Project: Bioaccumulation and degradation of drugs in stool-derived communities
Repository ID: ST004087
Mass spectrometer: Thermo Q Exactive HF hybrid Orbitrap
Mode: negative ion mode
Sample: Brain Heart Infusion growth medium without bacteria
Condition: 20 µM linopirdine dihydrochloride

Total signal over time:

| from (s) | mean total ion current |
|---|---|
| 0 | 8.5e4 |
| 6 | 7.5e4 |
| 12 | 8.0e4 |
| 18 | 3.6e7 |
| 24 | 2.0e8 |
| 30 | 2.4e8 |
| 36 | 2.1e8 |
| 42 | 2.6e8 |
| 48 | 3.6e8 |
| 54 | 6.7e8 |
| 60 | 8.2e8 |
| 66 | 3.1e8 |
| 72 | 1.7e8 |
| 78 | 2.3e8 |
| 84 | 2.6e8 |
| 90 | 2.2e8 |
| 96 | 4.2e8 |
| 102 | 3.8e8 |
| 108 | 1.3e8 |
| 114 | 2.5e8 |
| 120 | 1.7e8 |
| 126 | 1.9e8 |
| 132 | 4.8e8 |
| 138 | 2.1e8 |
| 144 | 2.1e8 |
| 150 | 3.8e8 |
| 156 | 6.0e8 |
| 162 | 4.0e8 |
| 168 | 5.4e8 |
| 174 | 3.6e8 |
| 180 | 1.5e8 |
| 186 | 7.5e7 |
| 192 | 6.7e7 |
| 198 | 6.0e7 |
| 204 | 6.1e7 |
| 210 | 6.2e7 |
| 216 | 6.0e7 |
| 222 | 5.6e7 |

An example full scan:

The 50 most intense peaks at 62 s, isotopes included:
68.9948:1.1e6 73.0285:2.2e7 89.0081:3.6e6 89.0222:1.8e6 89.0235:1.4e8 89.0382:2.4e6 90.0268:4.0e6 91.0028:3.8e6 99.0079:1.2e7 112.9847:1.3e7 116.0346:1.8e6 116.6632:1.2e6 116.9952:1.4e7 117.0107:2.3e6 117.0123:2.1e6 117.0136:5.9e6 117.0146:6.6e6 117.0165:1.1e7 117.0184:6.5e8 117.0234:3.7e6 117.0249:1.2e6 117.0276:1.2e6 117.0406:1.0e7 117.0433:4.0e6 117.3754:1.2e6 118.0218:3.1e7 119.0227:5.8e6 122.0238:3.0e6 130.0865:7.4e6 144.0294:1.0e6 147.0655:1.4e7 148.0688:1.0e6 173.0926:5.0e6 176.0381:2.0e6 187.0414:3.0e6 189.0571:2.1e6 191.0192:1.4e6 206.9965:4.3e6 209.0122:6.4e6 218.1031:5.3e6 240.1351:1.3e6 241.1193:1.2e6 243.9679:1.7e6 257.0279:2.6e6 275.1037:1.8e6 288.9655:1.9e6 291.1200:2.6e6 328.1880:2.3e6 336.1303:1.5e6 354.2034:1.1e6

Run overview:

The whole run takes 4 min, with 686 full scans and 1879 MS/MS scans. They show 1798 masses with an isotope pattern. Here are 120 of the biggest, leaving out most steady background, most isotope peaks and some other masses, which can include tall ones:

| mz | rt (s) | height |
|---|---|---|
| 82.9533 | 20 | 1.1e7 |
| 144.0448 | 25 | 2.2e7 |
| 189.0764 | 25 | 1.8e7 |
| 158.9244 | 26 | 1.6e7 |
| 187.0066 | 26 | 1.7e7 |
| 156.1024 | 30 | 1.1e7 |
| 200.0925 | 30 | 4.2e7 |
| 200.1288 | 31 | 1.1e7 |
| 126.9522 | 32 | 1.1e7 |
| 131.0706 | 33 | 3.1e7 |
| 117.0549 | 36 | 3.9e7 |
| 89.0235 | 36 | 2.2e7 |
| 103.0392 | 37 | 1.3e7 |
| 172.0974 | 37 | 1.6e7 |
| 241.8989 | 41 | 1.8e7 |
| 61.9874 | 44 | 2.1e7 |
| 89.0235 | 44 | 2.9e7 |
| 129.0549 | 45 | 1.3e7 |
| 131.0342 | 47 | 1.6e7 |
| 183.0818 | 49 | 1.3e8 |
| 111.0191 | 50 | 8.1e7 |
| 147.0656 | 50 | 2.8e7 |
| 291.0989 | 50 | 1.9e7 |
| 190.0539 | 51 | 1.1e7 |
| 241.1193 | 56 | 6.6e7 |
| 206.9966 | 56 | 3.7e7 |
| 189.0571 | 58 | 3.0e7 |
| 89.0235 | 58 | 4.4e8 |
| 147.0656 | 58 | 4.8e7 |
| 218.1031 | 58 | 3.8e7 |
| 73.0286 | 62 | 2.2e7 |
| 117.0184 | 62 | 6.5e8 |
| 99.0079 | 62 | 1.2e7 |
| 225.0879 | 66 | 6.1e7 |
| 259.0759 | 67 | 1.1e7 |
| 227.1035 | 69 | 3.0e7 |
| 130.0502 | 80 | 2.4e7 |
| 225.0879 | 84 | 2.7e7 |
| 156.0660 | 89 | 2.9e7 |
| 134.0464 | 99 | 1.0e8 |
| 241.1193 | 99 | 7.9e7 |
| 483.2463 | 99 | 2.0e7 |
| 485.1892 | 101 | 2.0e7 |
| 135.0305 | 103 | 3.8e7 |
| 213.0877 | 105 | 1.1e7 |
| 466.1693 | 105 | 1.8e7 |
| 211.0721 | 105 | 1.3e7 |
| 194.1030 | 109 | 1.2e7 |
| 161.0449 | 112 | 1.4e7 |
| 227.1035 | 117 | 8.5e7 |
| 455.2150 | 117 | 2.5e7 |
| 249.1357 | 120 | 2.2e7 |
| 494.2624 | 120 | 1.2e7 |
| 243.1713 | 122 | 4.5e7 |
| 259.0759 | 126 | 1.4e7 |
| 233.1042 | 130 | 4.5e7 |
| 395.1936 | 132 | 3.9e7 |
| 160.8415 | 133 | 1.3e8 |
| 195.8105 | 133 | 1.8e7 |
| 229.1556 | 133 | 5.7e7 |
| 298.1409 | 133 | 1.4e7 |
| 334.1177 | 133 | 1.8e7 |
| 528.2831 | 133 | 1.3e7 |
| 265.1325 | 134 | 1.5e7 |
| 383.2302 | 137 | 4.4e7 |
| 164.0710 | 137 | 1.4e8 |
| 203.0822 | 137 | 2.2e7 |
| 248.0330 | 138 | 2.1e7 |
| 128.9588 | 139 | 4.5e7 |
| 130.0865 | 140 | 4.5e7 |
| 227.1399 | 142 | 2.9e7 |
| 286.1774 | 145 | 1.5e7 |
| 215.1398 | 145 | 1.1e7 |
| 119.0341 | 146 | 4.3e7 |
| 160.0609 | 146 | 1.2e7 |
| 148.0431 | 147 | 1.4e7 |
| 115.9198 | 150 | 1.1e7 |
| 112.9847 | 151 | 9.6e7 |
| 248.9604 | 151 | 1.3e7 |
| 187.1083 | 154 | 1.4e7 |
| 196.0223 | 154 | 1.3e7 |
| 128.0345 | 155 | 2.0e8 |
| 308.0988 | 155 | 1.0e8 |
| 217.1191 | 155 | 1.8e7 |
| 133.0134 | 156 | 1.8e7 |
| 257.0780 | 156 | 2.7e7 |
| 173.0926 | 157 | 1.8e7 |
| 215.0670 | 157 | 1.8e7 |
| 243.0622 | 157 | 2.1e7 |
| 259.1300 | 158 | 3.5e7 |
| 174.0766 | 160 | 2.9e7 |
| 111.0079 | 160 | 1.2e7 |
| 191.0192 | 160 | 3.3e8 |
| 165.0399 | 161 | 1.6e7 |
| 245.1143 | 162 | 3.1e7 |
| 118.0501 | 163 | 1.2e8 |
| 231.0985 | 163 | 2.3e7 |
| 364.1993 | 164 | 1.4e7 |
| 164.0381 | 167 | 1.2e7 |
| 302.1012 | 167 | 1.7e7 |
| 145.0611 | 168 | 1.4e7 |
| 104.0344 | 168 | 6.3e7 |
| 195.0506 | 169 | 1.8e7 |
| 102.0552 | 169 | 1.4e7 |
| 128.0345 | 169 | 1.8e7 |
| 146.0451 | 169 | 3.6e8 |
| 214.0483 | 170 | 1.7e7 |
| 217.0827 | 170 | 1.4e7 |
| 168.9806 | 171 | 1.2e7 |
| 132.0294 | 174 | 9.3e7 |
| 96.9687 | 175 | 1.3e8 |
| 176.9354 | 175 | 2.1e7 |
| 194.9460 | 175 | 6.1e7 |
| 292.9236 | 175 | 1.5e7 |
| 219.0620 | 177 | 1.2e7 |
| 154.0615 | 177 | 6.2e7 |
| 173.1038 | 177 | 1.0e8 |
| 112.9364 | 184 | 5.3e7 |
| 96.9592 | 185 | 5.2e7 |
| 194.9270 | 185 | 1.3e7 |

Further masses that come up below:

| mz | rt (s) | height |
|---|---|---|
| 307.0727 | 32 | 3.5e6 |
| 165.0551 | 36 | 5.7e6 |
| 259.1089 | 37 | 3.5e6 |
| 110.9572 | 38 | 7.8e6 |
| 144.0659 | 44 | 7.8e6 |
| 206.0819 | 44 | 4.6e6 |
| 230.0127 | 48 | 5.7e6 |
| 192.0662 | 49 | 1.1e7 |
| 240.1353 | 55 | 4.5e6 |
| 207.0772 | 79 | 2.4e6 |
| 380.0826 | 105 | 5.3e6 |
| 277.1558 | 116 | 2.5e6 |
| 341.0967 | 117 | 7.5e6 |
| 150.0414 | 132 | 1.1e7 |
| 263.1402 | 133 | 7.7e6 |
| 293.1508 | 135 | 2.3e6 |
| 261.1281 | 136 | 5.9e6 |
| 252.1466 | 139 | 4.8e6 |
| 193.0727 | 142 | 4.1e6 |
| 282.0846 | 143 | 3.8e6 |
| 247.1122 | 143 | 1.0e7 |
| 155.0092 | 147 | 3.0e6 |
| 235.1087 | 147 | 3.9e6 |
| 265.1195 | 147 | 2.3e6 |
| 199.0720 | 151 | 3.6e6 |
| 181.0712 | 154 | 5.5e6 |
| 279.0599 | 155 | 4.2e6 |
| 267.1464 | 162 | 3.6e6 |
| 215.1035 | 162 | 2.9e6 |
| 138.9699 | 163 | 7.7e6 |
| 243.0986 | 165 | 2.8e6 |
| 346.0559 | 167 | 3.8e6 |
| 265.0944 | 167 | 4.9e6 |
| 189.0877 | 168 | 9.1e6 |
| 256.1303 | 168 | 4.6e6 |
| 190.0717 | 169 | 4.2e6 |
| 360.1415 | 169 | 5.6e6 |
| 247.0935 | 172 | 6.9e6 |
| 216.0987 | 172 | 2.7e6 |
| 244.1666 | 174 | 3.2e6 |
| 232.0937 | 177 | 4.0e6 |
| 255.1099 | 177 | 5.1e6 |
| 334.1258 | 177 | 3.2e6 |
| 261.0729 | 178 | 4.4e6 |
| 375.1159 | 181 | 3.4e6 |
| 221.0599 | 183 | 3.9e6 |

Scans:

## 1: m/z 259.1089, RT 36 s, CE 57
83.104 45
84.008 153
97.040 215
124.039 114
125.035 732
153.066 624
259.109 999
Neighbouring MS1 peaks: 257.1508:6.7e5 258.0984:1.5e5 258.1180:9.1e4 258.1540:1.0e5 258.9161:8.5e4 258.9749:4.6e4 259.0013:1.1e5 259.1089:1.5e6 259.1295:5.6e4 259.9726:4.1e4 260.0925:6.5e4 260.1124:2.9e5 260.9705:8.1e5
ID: Peaks explained: 153.066 C7H9N2O2-, 125.035 C5H5N2O2-. Putatively cyclo(tyrosyl-prolyl) (C14H16N2O3, [M-H]-): O=C1C(Cc2ccc(O)cc2)N=C(O)C2CCCN12

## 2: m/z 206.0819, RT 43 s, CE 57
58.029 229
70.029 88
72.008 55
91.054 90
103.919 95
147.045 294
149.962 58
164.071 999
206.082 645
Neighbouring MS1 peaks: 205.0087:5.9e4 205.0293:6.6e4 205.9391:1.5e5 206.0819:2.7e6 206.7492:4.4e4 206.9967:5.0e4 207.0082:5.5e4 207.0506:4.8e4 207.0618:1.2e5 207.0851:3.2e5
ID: Neutral formula C11H13NO3 ([M-H]-); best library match N-acetylphenylalanine, SMILES CC(=O)NC(Cc1ccccc1)C(=O)O.

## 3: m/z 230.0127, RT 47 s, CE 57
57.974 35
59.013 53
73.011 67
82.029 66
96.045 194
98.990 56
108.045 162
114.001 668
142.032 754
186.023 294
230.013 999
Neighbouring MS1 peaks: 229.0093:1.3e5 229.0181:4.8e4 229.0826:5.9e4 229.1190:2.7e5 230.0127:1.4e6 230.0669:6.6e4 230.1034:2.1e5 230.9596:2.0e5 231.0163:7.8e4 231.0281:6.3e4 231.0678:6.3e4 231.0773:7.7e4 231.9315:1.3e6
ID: Fragments: 142.032 C6H8NOS-, 114.001 C4H4NOS-. [M-H]- of C8H9NO5S; best candidate, uncertain: O=C(O)C1CSC2(C(=O)O)CCC(=O)N12.
Ranked candidates for C8H9NO5S [M-H]-:
- O=C(O)C1CSC2(C(=O)O)CCC(=O)N12: 0.54
- none of these: 0.46

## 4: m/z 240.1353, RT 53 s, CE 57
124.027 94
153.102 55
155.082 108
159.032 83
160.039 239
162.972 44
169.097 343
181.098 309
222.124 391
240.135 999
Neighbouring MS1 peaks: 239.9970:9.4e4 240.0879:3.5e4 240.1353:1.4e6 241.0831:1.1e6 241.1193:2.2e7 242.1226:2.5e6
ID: Assigned ions: 222.124 C11H16N3O2-, 181.098 C9H13N2O2-, 169.097 C8H13N2O2-, 155.082 C7H11N2O2-, 153.102 C8H13N2O-. Tentatively CC(C)CC1NC(=O)C(CCC(N)=O)NC1=O or a related isomer (C11H19N3O3, [M-H]-).

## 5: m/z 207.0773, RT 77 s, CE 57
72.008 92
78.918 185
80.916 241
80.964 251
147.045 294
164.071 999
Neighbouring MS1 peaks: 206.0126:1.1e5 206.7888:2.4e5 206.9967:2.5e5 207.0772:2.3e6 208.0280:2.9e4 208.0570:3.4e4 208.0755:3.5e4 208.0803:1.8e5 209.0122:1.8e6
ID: Fragments: 164.071 C9H10NO2-, 147.045 C9H7O2-. [M-H]- of C10H12N2O3, probably N-carbamoylphenylalanine, NC(=O)NC(Cc1ccccc1)C(=O)O. Likely class: Carboxylic acids and derivatives.
Ranked candidates for C10H12N2O3 [M-H]-:
- N-carbamoylphenylalanine, NC(=O)NC(Cc1ccccc1)C(=O)O: 0.77
- none of these: 0.23

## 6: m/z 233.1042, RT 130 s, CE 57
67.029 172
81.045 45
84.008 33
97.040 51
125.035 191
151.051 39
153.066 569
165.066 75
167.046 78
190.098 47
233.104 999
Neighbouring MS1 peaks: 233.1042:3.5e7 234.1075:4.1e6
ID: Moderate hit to Cyclo(his-pro), O=C1NC(Cc2cnc[nH]2)C(=O)N2CCCC12; C11H14N4O2 as [M-H]-. The formula is firmer than the structure.

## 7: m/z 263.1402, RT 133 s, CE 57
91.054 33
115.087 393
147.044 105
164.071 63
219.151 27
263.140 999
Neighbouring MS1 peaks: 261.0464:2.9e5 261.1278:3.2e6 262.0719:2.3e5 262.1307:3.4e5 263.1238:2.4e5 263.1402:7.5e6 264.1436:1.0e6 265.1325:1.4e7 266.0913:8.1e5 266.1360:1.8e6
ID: Neutral losses: CO2 (carbon dioxide) to 219.151. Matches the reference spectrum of Valylphenylalanine. Formula C14H20N2O3, ion [M-H]-, structure CC(C)C(N)C(=O)NC(Cc1ccccc1)C(=O)O.

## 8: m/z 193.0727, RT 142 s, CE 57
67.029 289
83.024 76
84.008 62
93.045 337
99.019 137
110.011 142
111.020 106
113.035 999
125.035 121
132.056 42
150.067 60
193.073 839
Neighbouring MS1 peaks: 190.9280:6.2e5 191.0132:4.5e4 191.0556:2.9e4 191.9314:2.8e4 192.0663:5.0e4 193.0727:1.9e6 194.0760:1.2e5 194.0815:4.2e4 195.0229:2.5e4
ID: Tentatively Cyclo(-Gly-His), O=C1CNC(=O)C(Cc2cnc[nH]2)N1 or a related isomer (C8H10N4O2, [M-H]-).

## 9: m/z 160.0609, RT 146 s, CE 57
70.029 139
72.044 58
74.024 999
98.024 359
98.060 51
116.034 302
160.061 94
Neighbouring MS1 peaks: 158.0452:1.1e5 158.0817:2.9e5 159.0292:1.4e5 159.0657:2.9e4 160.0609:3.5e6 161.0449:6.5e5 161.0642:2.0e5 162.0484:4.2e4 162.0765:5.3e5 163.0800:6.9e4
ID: Assigned ions: 116.034 C4H6NO3-, 98.024 C4H4NO2-, 74.024 C2H4NO2-, 72.044 C3H6NO-, 70.029 C3H4NO-. C6H11NO4, [M-H]-, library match (level 2). SMILES OC(C)C(NC(C)=O)C(=O)O

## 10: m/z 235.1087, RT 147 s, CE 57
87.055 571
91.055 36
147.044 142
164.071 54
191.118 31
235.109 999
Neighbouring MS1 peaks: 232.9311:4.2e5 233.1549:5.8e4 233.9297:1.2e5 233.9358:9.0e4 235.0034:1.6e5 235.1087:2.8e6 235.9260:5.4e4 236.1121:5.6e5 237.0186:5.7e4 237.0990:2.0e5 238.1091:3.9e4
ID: Fragments: 164.071 C9H10NO2-, 147.044 C9H7O2-, 87.055 C3H7N2O-. [M-H]- of Ala-phe (C12H16N2O3); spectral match. CC(N)C(=O)NC(Cc1ccccc1)C(=O)O

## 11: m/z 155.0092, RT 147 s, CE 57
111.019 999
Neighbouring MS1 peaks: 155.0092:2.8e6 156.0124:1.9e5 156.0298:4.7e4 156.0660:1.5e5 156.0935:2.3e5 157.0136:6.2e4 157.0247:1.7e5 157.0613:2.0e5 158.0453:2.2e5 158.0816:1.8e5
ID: [M-H]- of C5H4N2O4; best candidate, uncertain: Orotic acid, O=C(O)c1cc(O)nc(O)n1. Likely class: Diazines.
Ranked candidates for C5H4N2O4 [M-H]-:
- Orotic acid, O=C(O)c1cc(O)nc(O)n1: 0.56
- none of these: 0.44

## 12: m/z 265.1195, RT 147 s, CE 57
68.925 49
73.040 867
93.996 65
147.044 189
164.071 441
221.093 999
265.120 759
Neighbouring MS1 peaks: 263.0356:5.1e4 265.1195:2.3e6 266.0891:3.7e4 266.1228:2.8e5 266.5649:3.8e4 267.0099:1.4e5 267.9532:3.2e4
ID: Assigned product ions: 221.093 C11H13N2O3-, 164.071 C9H10NO2-, 73.040 C2H5N2O-. H-Thr-Phe-OH, CC(O)C(N)C(=O)NC(Cc1ccccc1)C(=O)O or a close isomer (C13H18N2O4, [M-H]-). Likely class: Carboxylic acids and derivatives.

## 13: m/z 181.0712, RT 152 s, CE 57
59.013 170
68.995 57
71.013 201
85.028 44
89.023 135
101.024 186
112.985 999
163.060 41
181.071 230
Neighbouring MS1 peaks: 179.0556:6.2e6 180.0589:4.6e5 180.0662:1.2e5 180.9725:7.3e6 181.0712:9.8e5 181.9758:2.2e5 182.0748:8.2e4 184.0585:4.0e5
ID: Fragments: 101.024 C4H5O3-, 71.013 C3H3O2-, 59.013 C2H3O2-. Likely Mannitol, OCC(O)C(O)C(O)C(O)CO or a close isomer (C6H14O6, [M-H]-). Some main peaks are unassigned, so the spectrum may be mixed. The spectrum may be mixed.

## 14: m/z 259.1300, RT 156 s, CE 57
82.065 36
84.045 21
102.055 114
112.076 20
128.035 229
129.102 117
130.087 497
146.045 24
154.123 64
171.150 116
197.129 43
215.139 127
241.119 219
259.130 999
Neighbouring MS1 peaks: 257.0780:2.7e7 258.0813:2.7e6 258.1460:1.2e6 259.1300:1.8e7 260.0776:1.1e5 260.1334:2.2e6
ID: Tentatively Leu-Glu, CC(C)CC(N)C(=O)NC(CCC(=O)O)C(=O)O or a related isomer (C11H20N2O5, [M-H]-). Likely class: Carboxylic acids and derivatives.
Ranked candidates for C11H20N2O5 [M-H]-:
- Leu-Glu, CC(C)CC(N)C(=O)NC(CCC(=O)O)C(=O)O: 0.10
- Isoleucylglutamate, CCC(C)C(N)C(=O)NC(CCC(=O)O)C(=O)O: 0.07
- none of these: 0.83

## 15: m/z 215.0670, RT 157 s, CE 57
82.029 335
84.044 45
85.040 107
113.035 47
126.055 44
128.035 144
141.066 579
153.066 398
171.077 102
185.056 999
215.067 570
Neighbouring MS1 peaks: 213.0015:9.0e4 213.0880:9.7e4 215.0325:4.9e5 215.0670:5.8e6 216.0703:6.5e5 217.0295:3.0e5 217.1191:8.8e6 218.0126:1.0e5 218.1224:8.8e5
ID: Likely O=C1CCC(C(=O)NC(CO)C(=O)O)N1 or a close isomer (C8H12N2O5, [M-H]-). Likely class: Carboxylic acids and derivatives.

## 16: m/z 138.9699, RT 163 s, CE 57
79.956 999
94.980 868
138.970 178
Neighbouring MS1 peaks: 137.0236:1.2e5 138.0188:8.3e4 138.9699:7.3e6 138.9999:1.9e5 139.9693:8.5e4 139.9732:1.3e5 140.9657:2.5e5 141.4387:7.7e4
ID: [M-H]- of C2H4O5S, probably Sulfoacetic acid, O=C(O)CS(=O)(=O)O. Likely class: Organic sulfonic acids and derivatives.
Ranked candidates for C2H4O5S [M-H]-:
- Sulfoacetic acid, O=C(O)CS(=O)(=O)O: 0.80
- none of these: 0.20

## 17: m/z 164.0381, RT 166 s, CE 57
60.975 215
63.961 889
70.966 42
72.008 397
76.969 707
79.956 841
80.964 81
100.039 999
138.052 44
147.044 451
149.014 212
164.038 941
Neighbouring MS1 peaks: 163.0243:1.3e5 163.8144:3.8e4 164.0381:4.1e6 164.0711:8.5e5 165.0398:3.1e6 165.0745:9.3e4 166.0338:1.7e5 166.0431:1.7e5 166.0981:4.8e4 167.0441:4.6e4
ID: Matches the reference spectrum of Methionine sulfoxide. Formula C5H11NO3S, ion [M-H]-, structure O=C(O)C(N)CCS(C)=O.

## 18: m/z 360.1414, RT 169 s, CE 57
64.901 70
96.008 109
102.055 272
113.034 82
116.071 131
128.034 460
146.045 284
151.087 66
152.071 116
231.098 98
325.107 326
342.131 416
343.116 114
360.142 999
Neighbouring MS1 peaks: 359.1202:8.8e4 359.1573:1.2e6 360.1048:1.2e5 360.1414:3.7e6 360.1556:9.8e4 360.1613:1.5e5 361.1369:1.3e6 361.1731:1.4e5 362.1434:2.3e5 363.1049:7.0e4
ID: Likely Asp-Val-Glu, CC(C)C(NC(=O)C(N)CC(=O)O)C(=O)NC(CCC(=O)O)C(=O)O or a close isomer (C14H23N3O8, [M-H]-).

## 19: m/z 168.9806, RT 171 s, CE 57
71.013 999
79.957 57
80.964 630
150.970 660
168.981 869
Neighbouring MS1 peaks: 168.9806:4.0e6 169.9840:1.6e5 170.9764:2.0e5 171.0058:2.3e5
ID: Peaks explained: 150.970 C3H3O5S-, 80.964 HO3S-, 71.013 C3H3O2-. [M-H]- of C3H6O6S, probably 3-sulfolactic acid, O=C(O)C(O)CS(=O)(=O)O.
Ranked candidates for C3H6O6S [M-H]-:
- 3-sulfolactic acid, O=C(O)C(O)CS(=O)(=O)O: 0.77
- none of these: 0.23

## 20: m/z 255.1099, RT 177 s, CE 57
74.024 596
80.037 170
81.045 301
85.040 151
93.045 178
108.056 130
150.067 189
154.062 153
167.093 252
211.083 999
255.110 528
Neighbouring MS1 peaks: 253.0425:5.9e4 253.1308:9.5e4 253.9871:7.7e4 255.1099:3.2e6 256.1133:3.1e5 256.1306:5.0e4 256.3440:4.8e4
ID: Likely Histidylthreonine, CC(O)C(NC(=O)C(N)Cc1c[nH]cn1)C(=O)O or a close isomer (C10H16N4O4, [M-H]-).

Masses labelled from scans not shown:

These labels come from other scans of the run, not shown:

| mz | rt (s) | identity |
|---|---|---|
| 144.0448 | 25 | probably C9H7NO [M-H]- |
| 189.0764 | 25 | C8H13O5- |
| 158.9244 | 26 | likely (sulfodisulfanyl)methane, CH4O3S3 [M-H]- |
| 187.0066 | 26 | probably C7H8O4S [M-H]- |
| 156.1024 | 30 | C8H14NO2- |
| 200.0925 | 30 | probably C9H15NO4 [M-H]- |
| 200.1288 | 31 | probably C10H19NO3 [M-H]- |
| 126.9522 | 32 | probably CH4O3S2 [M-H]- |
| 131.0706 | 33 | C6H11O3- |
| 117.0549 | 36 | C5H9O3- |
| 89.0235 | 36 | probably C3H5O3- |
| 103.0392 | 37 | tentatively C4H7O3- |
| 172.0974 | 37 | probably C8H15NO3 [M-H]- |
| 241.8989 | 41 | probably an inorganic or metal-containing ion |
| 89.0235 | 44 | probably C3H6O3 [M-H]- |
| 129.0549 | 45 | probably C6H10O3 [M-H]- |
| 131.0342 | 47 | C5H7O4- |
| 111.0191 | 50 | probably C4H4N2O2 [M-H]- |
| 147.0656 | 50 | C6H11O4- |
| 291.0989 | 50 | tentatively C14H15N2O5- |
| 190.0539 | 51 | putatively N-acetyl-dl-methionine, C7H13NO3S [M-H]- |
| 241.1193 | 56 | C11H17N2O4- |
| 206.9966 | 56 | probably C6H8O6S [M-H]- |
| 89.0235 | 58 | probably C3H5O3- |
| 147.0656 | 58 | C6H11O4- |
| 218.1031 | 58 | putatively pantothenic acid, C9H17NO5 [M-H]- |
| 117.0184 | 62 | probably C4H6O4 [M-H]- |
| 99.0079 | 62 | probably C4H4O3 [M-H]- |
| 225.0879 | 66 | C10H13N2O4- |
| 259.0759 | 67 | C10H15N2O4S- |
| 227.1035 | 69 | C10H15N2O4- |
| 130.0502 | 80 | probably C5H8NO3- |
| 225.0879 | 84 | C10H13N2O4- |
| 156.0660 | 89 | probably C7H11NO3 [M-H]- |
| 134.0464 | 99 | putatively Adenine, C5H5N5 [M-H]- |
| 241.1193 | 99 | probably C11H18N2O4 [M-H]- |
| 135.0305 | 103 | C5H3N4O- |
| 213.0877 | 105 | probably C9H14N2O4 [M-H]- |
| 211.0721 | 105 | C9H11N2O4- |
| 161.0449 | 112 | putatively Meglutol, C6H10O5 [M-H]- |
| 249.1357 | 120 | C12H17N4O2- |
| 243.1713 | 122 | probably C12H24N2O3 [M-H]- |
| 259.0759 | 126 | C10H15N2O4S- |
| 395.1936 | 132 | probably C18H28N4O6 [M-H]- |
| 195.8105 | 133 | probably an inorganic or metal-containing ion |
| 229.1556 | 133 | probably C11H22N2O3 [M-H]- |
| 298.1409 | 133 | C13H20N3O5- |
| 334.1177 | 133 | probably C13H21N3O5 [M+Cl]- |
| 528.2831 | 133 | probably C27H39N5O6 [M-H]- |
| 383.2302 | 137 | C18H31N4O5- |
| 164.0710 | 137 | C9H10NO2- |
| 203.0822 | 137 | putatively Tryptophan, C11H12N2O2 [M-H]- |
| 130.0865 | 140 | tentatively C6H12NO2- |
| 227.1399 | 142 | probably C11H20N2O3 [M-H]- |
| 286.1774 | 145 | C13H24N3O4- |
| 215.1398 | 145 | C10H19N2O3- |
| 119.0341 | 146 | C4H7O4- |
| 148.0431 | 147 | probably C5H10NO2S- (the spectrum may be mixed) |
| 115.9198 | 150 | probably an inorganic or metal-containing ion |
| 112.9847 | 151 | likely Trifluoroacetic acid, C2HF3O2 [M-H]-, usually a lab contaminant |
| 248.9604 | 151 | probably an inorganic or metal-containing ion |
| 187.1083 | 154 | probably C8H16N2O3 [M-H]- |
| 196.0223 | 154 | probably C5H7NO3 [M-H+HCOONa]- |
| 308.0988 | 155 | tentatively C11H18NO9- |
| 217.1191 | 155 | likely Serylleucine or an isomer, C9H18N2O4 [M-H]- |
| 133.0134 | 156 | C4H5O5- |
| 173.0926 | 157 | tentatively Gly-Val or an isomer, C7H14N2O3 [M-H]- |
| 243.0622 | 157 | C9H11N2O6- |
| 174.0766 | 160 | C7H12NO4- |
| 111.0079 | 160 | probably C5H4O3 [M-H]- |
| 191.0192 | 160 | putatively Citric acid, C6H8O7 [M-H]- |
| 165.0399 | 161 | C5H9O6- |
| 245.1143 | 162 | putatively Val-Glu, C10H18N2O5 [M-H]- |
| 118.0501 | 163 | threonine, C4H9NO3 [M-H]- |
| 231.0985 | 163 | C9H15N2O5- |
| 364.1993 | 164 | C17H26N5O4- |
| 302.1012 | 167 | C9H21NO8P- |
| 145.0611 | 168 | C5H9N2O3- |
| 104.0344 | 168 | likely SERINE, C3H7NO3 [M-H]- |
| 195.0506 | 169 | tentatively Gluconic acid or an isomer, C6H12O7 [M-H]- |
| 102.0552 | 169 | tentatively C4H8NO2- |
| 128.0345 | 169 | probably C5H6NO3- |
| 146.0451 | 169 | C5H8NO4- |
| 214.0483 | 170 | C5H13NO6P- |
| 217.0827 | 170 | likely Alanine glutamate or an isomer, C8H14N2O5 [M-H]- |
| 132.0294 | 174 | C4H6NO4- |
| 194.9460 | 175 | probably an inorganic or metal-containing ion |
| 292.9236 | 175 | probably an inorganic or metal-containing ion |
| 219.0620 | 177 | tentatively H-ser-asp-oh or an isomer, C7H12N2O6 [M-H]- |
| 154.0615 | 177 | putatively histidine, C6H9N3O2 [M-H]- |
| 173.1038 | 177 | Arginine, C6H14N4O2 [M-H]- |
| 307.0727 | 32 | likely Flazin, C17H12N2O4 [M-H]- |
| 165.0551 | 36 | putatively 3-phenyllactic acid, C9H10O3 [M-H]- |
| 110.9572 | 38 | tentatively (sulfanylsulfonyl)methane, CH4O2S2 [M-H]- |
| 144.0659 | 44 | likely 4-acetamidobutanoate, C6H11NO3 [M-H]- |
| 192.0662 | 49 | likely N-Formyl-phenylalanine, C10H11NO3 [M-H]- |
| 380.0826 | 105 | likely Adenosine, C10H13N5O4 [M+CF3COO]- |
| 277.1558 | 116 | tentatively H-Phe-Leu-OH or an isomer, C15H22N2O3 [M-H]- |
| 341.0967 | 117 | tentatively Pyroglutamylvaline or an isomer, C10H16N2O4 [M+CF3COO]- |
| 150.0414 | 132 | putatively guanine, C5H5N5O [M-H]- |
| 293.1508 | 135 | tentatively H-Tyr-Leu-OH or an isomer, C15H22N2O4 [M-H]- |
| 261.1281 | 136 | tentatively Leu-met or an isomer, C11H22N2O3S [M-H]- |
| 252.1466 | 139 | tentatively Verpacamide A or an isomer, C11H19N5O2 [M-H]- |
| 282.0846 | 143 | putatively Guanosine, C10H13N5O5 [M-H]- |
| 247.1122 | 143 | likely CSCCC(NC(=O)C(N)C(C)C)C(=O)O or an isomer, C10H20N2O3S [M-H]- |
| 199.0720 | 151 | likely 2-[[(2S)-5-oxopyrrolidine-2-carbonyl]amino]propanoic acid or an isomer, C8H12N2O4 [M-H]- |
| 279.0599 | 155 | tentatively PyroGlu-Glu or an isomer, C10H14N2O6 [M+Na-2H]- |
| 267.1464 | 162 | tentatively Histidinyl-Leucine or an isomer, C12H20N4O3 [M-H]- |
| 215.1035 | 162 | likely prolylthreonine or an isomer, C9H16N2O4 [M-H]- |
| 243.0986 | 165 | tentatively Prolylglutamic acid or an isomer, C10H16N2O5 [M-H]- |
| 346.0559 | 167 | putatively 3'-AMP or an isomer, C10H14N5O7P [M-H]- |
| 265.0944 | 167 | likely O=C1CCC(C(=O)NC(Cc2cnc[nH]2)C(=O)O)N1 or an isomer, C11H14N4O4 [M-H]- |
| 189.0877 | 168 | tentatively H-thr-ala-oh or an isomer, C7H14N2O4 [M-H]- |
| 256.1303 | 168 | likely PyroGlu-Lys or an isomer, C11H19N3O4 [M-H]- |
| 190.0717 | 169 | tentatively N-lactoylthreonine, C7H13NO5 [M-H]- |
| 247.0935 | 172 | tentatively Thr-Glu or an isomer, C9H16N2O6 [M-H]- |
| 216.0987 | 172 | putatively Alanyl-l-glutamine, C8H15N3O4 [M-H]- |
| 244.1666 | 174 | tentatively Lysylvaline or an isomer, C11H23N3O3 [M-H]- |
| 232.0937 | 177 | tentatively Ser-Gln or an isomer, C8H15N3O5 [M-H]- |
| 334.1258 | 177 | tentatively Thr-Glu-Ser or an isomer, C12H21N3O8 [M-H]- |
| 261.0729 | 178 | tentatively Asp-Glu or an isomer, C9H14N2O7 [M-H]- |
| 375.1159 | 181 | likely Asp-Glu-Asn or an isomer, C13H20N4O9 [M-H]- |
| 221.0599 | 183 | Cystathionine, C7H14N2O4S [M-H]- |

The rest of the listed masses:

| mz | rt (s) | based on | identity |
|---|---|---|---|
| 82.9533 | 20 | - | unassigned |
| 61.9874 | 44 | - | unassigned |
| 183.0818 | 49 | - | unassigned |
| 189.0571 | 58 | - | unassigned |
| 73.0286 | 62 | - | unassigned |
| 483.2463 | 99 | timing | probably [2M-H]- of the molecule that gives 241.1193 (C11H18N2O4) |
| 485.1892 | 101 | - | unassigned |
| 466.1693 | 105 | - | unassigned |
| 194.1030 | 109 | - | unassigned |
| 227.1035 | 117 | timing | probably [M-H]- of the molecule that gives 341.0967 (tentatively Pyroglutamylvaline or an isomer) |
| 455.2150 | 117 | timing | probably [2M-H]- of the molecule that gives 341.0967 (tentatively Pyroglutamylvaline or an isomer) |
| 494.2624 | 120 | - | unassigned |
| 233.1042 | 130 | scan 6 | tentatively Cyclo(his-pro) or an isomer, C11H14N4O2 [M-H]- |
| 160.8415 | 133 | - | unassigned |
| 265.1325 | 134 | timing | probably [M+Cl]- of the molecule that gives 229.1556 (C11H22N2O3) |
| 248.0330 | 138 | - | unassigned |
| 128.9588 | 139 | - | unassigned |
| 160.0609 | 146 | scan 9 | putatively CC(=O)NC(C(=O)O)C(C)O, C6H11NO4 [M-H]- |
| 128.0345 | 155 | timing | probably [M-H]- of the molecule that gives 196.0223 (C5H7NO3) |
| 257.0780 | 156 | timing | probably [M-H]- of the molecule that gives 279.0599 (tentatively PyroGlu-Glu or an isomer) |
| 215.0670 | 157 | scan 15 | likely O=C1CCC(C(=O)NC(CO)C(=O)O)N1 or an isomer, C8H12N2O5 [M-H]- |
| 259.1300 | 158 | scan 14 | tentatively Leu-Glu or an isomer, C11H20N2O5 [M-H]- |
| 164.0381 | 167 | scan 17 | putatively Methionine sulfoxide, C5H11NO3S [M-H]- |
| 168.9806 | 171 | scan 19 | likely 3-sulfolactic acid, C3H6O6S [M-H]- |
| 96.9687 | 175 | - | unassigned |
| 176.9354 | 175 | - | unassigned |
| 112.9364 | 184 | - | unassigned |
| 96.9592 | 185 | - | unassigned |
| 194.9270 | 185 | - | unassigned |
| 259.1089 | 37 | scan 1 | putatively cyclo(tyrosyl-prolyl), C14H16N2O3 [M-H]- |
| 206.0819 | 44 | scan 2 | putatively N-acetylphenylalanine, C11H13NO3 [M-H]- |
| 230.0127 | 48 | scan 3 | tentatively O=C(O)C1CSC2(C(=O)O)CCC(=O)N12, C8H9NO5S [M-H]- |
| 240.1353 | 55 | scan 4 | tentatively CC(C)CC1NC(=O)C(CCC(N)=O)NC1=O or an isomer, C11H19N3O3 [M-H]- |
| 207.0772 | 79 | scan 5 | likely N-carbamoylphenylalanine, C10H12N2O3 [M-H]- |
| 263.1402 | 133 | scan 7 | putatively Valylphenylalanine, C14H20N2O3 [M-H]- |
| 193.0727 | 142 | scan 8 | tentatively Cyclo(-Gly-His) or an isomer, C8H10N4O2 [M-H]- |
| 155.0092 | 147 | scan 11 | tentatively Orotic acid, C5H4N2O4 [M-H]- |
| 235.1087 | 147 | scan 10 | putatively Ala-phe, C12H16N2O3 [M-H]- |
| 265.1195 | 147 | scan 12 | H-Thr-Phe-OH or an isomer, C13H18N2O4 [M-H]- |
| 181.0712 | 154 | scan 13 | likely Mannitol or an isomer, C6H14O6 [M-H]- (the spectrum may be mixed) |
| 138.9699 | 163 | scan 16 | likely Sulfoacetic acid, C2H4O5S [M-H]- |
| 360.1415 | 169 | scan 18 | likely Asp-Val-Glu or an isomer, C14H23N3O8 [M-H]- |
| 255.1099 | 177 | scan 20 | likely Histidylthreonine or an isomer, C10H16N4O4 [M-H]- |

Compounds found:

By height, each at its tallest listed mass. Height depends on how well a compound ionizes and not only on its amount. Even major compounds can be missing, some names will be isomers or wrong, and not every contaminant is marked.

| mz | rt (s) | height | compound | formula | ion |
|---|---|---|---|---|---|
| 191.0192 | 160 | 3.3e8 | putatively Citric acid | C6H8O7 | [M-H]- |
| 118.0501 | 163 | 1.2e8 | threonine | C4H9NO3 | [M-H]- |
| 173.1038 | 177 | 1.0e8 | Arginine | C6H14N4O2 | [M-H]- |
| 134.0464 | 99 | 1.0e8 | putatively Adenine | C5H5N5 | [M-H]- |
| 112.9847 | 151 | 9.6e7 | likely Trifluoroacetic acid, usually a lab contaminant | C2HF3O2 | [M-H]- |
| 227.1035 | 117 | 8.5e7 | tentatively Pyroglutamylvaline or an isomer | C10H16N2O4 | probably [M-H]- |
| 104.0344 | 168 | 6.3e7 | likely SERINE | C3H7NO3 | [M-H]- |
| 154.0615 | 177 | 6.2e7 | putatively histidine | C6H9N3O2 | [M-H]- |
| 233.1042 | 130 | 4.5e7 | tentatively Cyclo(his-pro) or an isomer | C11H14N4O2 | [M-H]- |
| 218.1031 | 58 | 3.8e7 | putatively pantothenic acid | C9H17NO5 | [M-H]- |
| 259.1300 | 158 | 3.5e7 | tentatively Leu-Glu or an isomer | C11H20N2O5 | [M-H]- |
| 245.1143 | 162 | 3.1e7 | putatively Val-Glu | C10H18N2O5 | [M-H]- |
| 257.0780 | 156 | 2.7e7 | tentatively PyroGlu-Glu or an isomer | C10H14N2O6 | probably [M-H]- |
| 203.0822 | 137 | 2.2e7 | putatively Tryptophan | C11H12N2O2 | [M-H]- |
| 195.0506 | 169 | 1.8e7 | tentatively Gluconic acid or an isomer | C6H12O7 | [M-H]- |
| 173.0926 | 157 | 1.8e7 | tentatively Gly-Val or an isomer | C7H14N2O3 | [M-H]- |
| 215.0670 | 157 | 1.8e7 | likely O=C1CCC(C(=O)NC(CO)C(=O)O)N1 or an isomer | C8H12N2O5 | [M-H]- |
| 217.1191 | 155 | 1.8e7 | likely Serylleucine or an isomer | C9H18N2O4 | [M-H]- |
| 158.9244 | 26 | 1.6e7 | likely (sulfodisulfanyl)methane | CH4O3S3 | [M-H]- |
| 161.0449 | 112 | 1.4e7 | putatively Meglutol | C6H10O5 | [M-H]- |
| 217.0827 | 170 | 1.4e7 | likely Alanine glutamate or an isomer | C8H14N2O5 | [M-H]- |
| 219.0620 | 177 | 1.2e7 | tentatively H-ser-asp-oh or an isomer | C7H12N2O6 | [M-H]- |
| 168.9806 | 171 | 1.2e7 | likely 3-sulfolactic acid | C3H6O6S | [M-H]- |
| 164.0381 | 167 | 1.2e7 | putatively Methionine sulfoxide | C5H11NO3S | [M-H]- |
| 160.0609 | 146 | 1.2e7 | putatively CC(=O)NC(C(=O)O)C(C)O | C6H11NO4 | [M-H]- |
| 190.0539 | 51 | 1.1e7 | putatively N-acetyl-dl-methionine | C7H13NO3S | [M-H]- |
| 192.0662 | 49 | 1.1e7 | likely N-Formyl-phenylalanine | C10H11NO3 | [M-H]- |
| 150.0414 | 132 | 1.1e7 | putatively guanine | C5H5N5O | [M-H]- |
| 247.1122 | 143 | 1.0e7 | likely CSCCC(NC(=O)C(N)C(C)C)C(=O)O or an isomer | C10H20N2O3S | [M-H]- |
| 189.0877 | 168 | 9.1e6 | tentatively H-thr-ala-oh or an isomer | C7H14N2O4 | [M-H]- |
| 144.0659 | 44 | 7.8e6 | likely 4-acetamidobutanoate | C6H11NO3 | [M-H]- |
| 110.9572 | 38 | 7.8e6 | tentatively (sulfanylsulfonyl)methane | CH4O2S2 | [M-H]- |
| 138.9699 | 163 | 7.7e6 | likely Sulfoacetic acid | C2H4O5S | [M-H]- |
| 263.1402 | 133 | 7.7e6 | putatively Valylphenylalanine | C14H20N2O3 | [M-H]- |
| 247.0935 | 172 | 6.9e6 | tentatively Thr-Glu or an isomer | C9H16N2O6 | [M-H]- |
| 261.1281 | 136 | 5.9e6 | tentatively Leu-met or an isomer | C11H22N2O3S | [M-H]- |
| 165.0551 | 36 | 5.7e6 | putatively 3-phenyllactic acid | C9H10O3 | [M-H]- |
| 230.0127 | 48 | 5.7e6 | tentatively O=C(O)C1CSC2(C(=O)O)CCC(=O)N12 | C8H9NO5S | [M-H]- |
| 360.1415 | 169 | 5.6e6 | likely Asp-Val-Glu or an isomer | C14H23N3O8 | [M-H]- |
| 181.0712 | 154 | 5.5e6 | likely Mannitol or an isomer (the spectrum may be mixed) | C6H14O6 | [M-H]- |
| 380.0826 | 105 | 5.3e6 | likely Adenosine | C10H13N5O4 | [M+CF3COO]- |
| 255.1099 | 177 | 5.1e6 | likely Histidylthreonine or an isomer | C10H16N4O4 | [M-H]- |
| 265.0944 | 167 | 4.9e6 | likely O=C1CCC(C(=O)NC(Cc2cnc[nH]2)C(=O)O)N1 or an isomer | C11H14N4O4 | [M-H]- |
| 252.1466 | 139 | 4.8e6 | tentatively Verpacamide A or an isomer | C11H19N5O2 | [M-H]- |
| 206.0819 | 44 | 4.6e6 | putatively N-acetylphenylalanine | C11H13NO3 | [M-H]- |
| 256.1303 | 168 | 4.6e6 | likely PyroGlu-Lys or an isomer | C11H19N3O4 | [M-H]- |
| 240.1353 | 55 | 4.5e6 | tentatively CC(C)CC1NC(=O)C(CCC(N)=O)NC1=O or an isomer | C11H19N3O3 | [M-H]- |
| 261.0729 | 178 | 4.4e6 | tentatively Asp-Glu or an isomer | C9H14N2O7 | [M-H]- |
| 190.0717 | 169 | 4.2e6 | tentatively N-lactoylthreonine | C7H13NO5 | [M-H]- |
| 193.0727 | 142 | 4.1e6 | tentatively Cyclo(-Gly-His) or an isomer | C8H10N4O2 | [M-H]- |
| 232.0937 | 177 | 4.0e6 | tentatively Ser-Gln or an isomer | C8H15N3O5 | [M-H]- |
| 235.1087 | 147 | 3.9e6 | putatively Ala-phe | C12H16N2O3 | [M-H]- |
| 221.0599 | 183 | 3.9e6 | Cystathionine | C7H14N2O4S | [M-H]- |
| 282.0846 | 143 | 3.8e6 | putatively Guanosine | C10H13N5O5 | [M-H]- |
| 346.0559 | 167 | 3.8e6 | putatively 3'-AMP or an isomer | C10H14N5O7P | [M-H]- |
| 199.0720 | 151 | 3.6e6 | likely 2-[[(2S)-5-oxopyrrolidine-2-carbonyl]amino]propanoic acid or an isomer | C8H12N2O4 | [M-H]- |
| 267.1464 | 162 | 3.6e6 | tentatively Histidinyl-Leucine or an isomer | C12H20N4O3 | [M-H]- |
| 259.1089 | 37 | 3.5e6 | putatively cyclo(tyrosyl-prolyl) | C14H16N2O3 | [M-H]- |
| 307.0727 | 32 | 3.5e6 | likely Flazin | C17H12N2O4 | [M-H]- |
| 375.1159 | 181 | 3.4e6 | likely Asp-Glu-Asn or an isomer | C13H20N4O9 | [M-H]- |
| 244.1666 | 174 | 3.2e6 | tentatively Lysylvaline or an isomer | C11H23N3O3 | [M-H]- |
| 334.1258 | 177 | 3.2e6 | tentatively Thr-Glu-Ser or an isomer | C12H21N3O8 | [M-H]- |
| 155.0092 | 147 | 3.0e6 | tentatively Orotic acid | C5H4N2O4 | [M-H]- |
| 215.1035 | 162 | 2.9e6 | likely prolylthreonine or an isomer | C9H16N2O4 | [M-H]- |
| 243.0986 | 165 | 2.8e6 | tentatively Prolylglutamic acid or an isomer | C10H16N2O5 | [M-H]- |
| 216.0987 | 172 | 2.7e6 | putatively Alanyl-l-glutamine | C8H15N3O4 | [M-H]- |
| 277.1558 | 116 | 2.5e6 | tentatively H-Phe-Leu-OH or an isomer | C15H22N2O3 | [M-H]- |
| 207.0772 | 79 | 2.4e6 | likely N-carbamoylphenylalanine | C10H12N2O3 | [M-H]- |
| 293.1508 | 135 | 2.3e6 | tentatively H-Tyr-Leu-OH or an isomer | C15H22N2O4 | [M-H]- |
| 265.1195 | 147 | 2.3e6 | H-Thr-Phe-OH or an isomer | C13H18N2O4 | [M-H]- |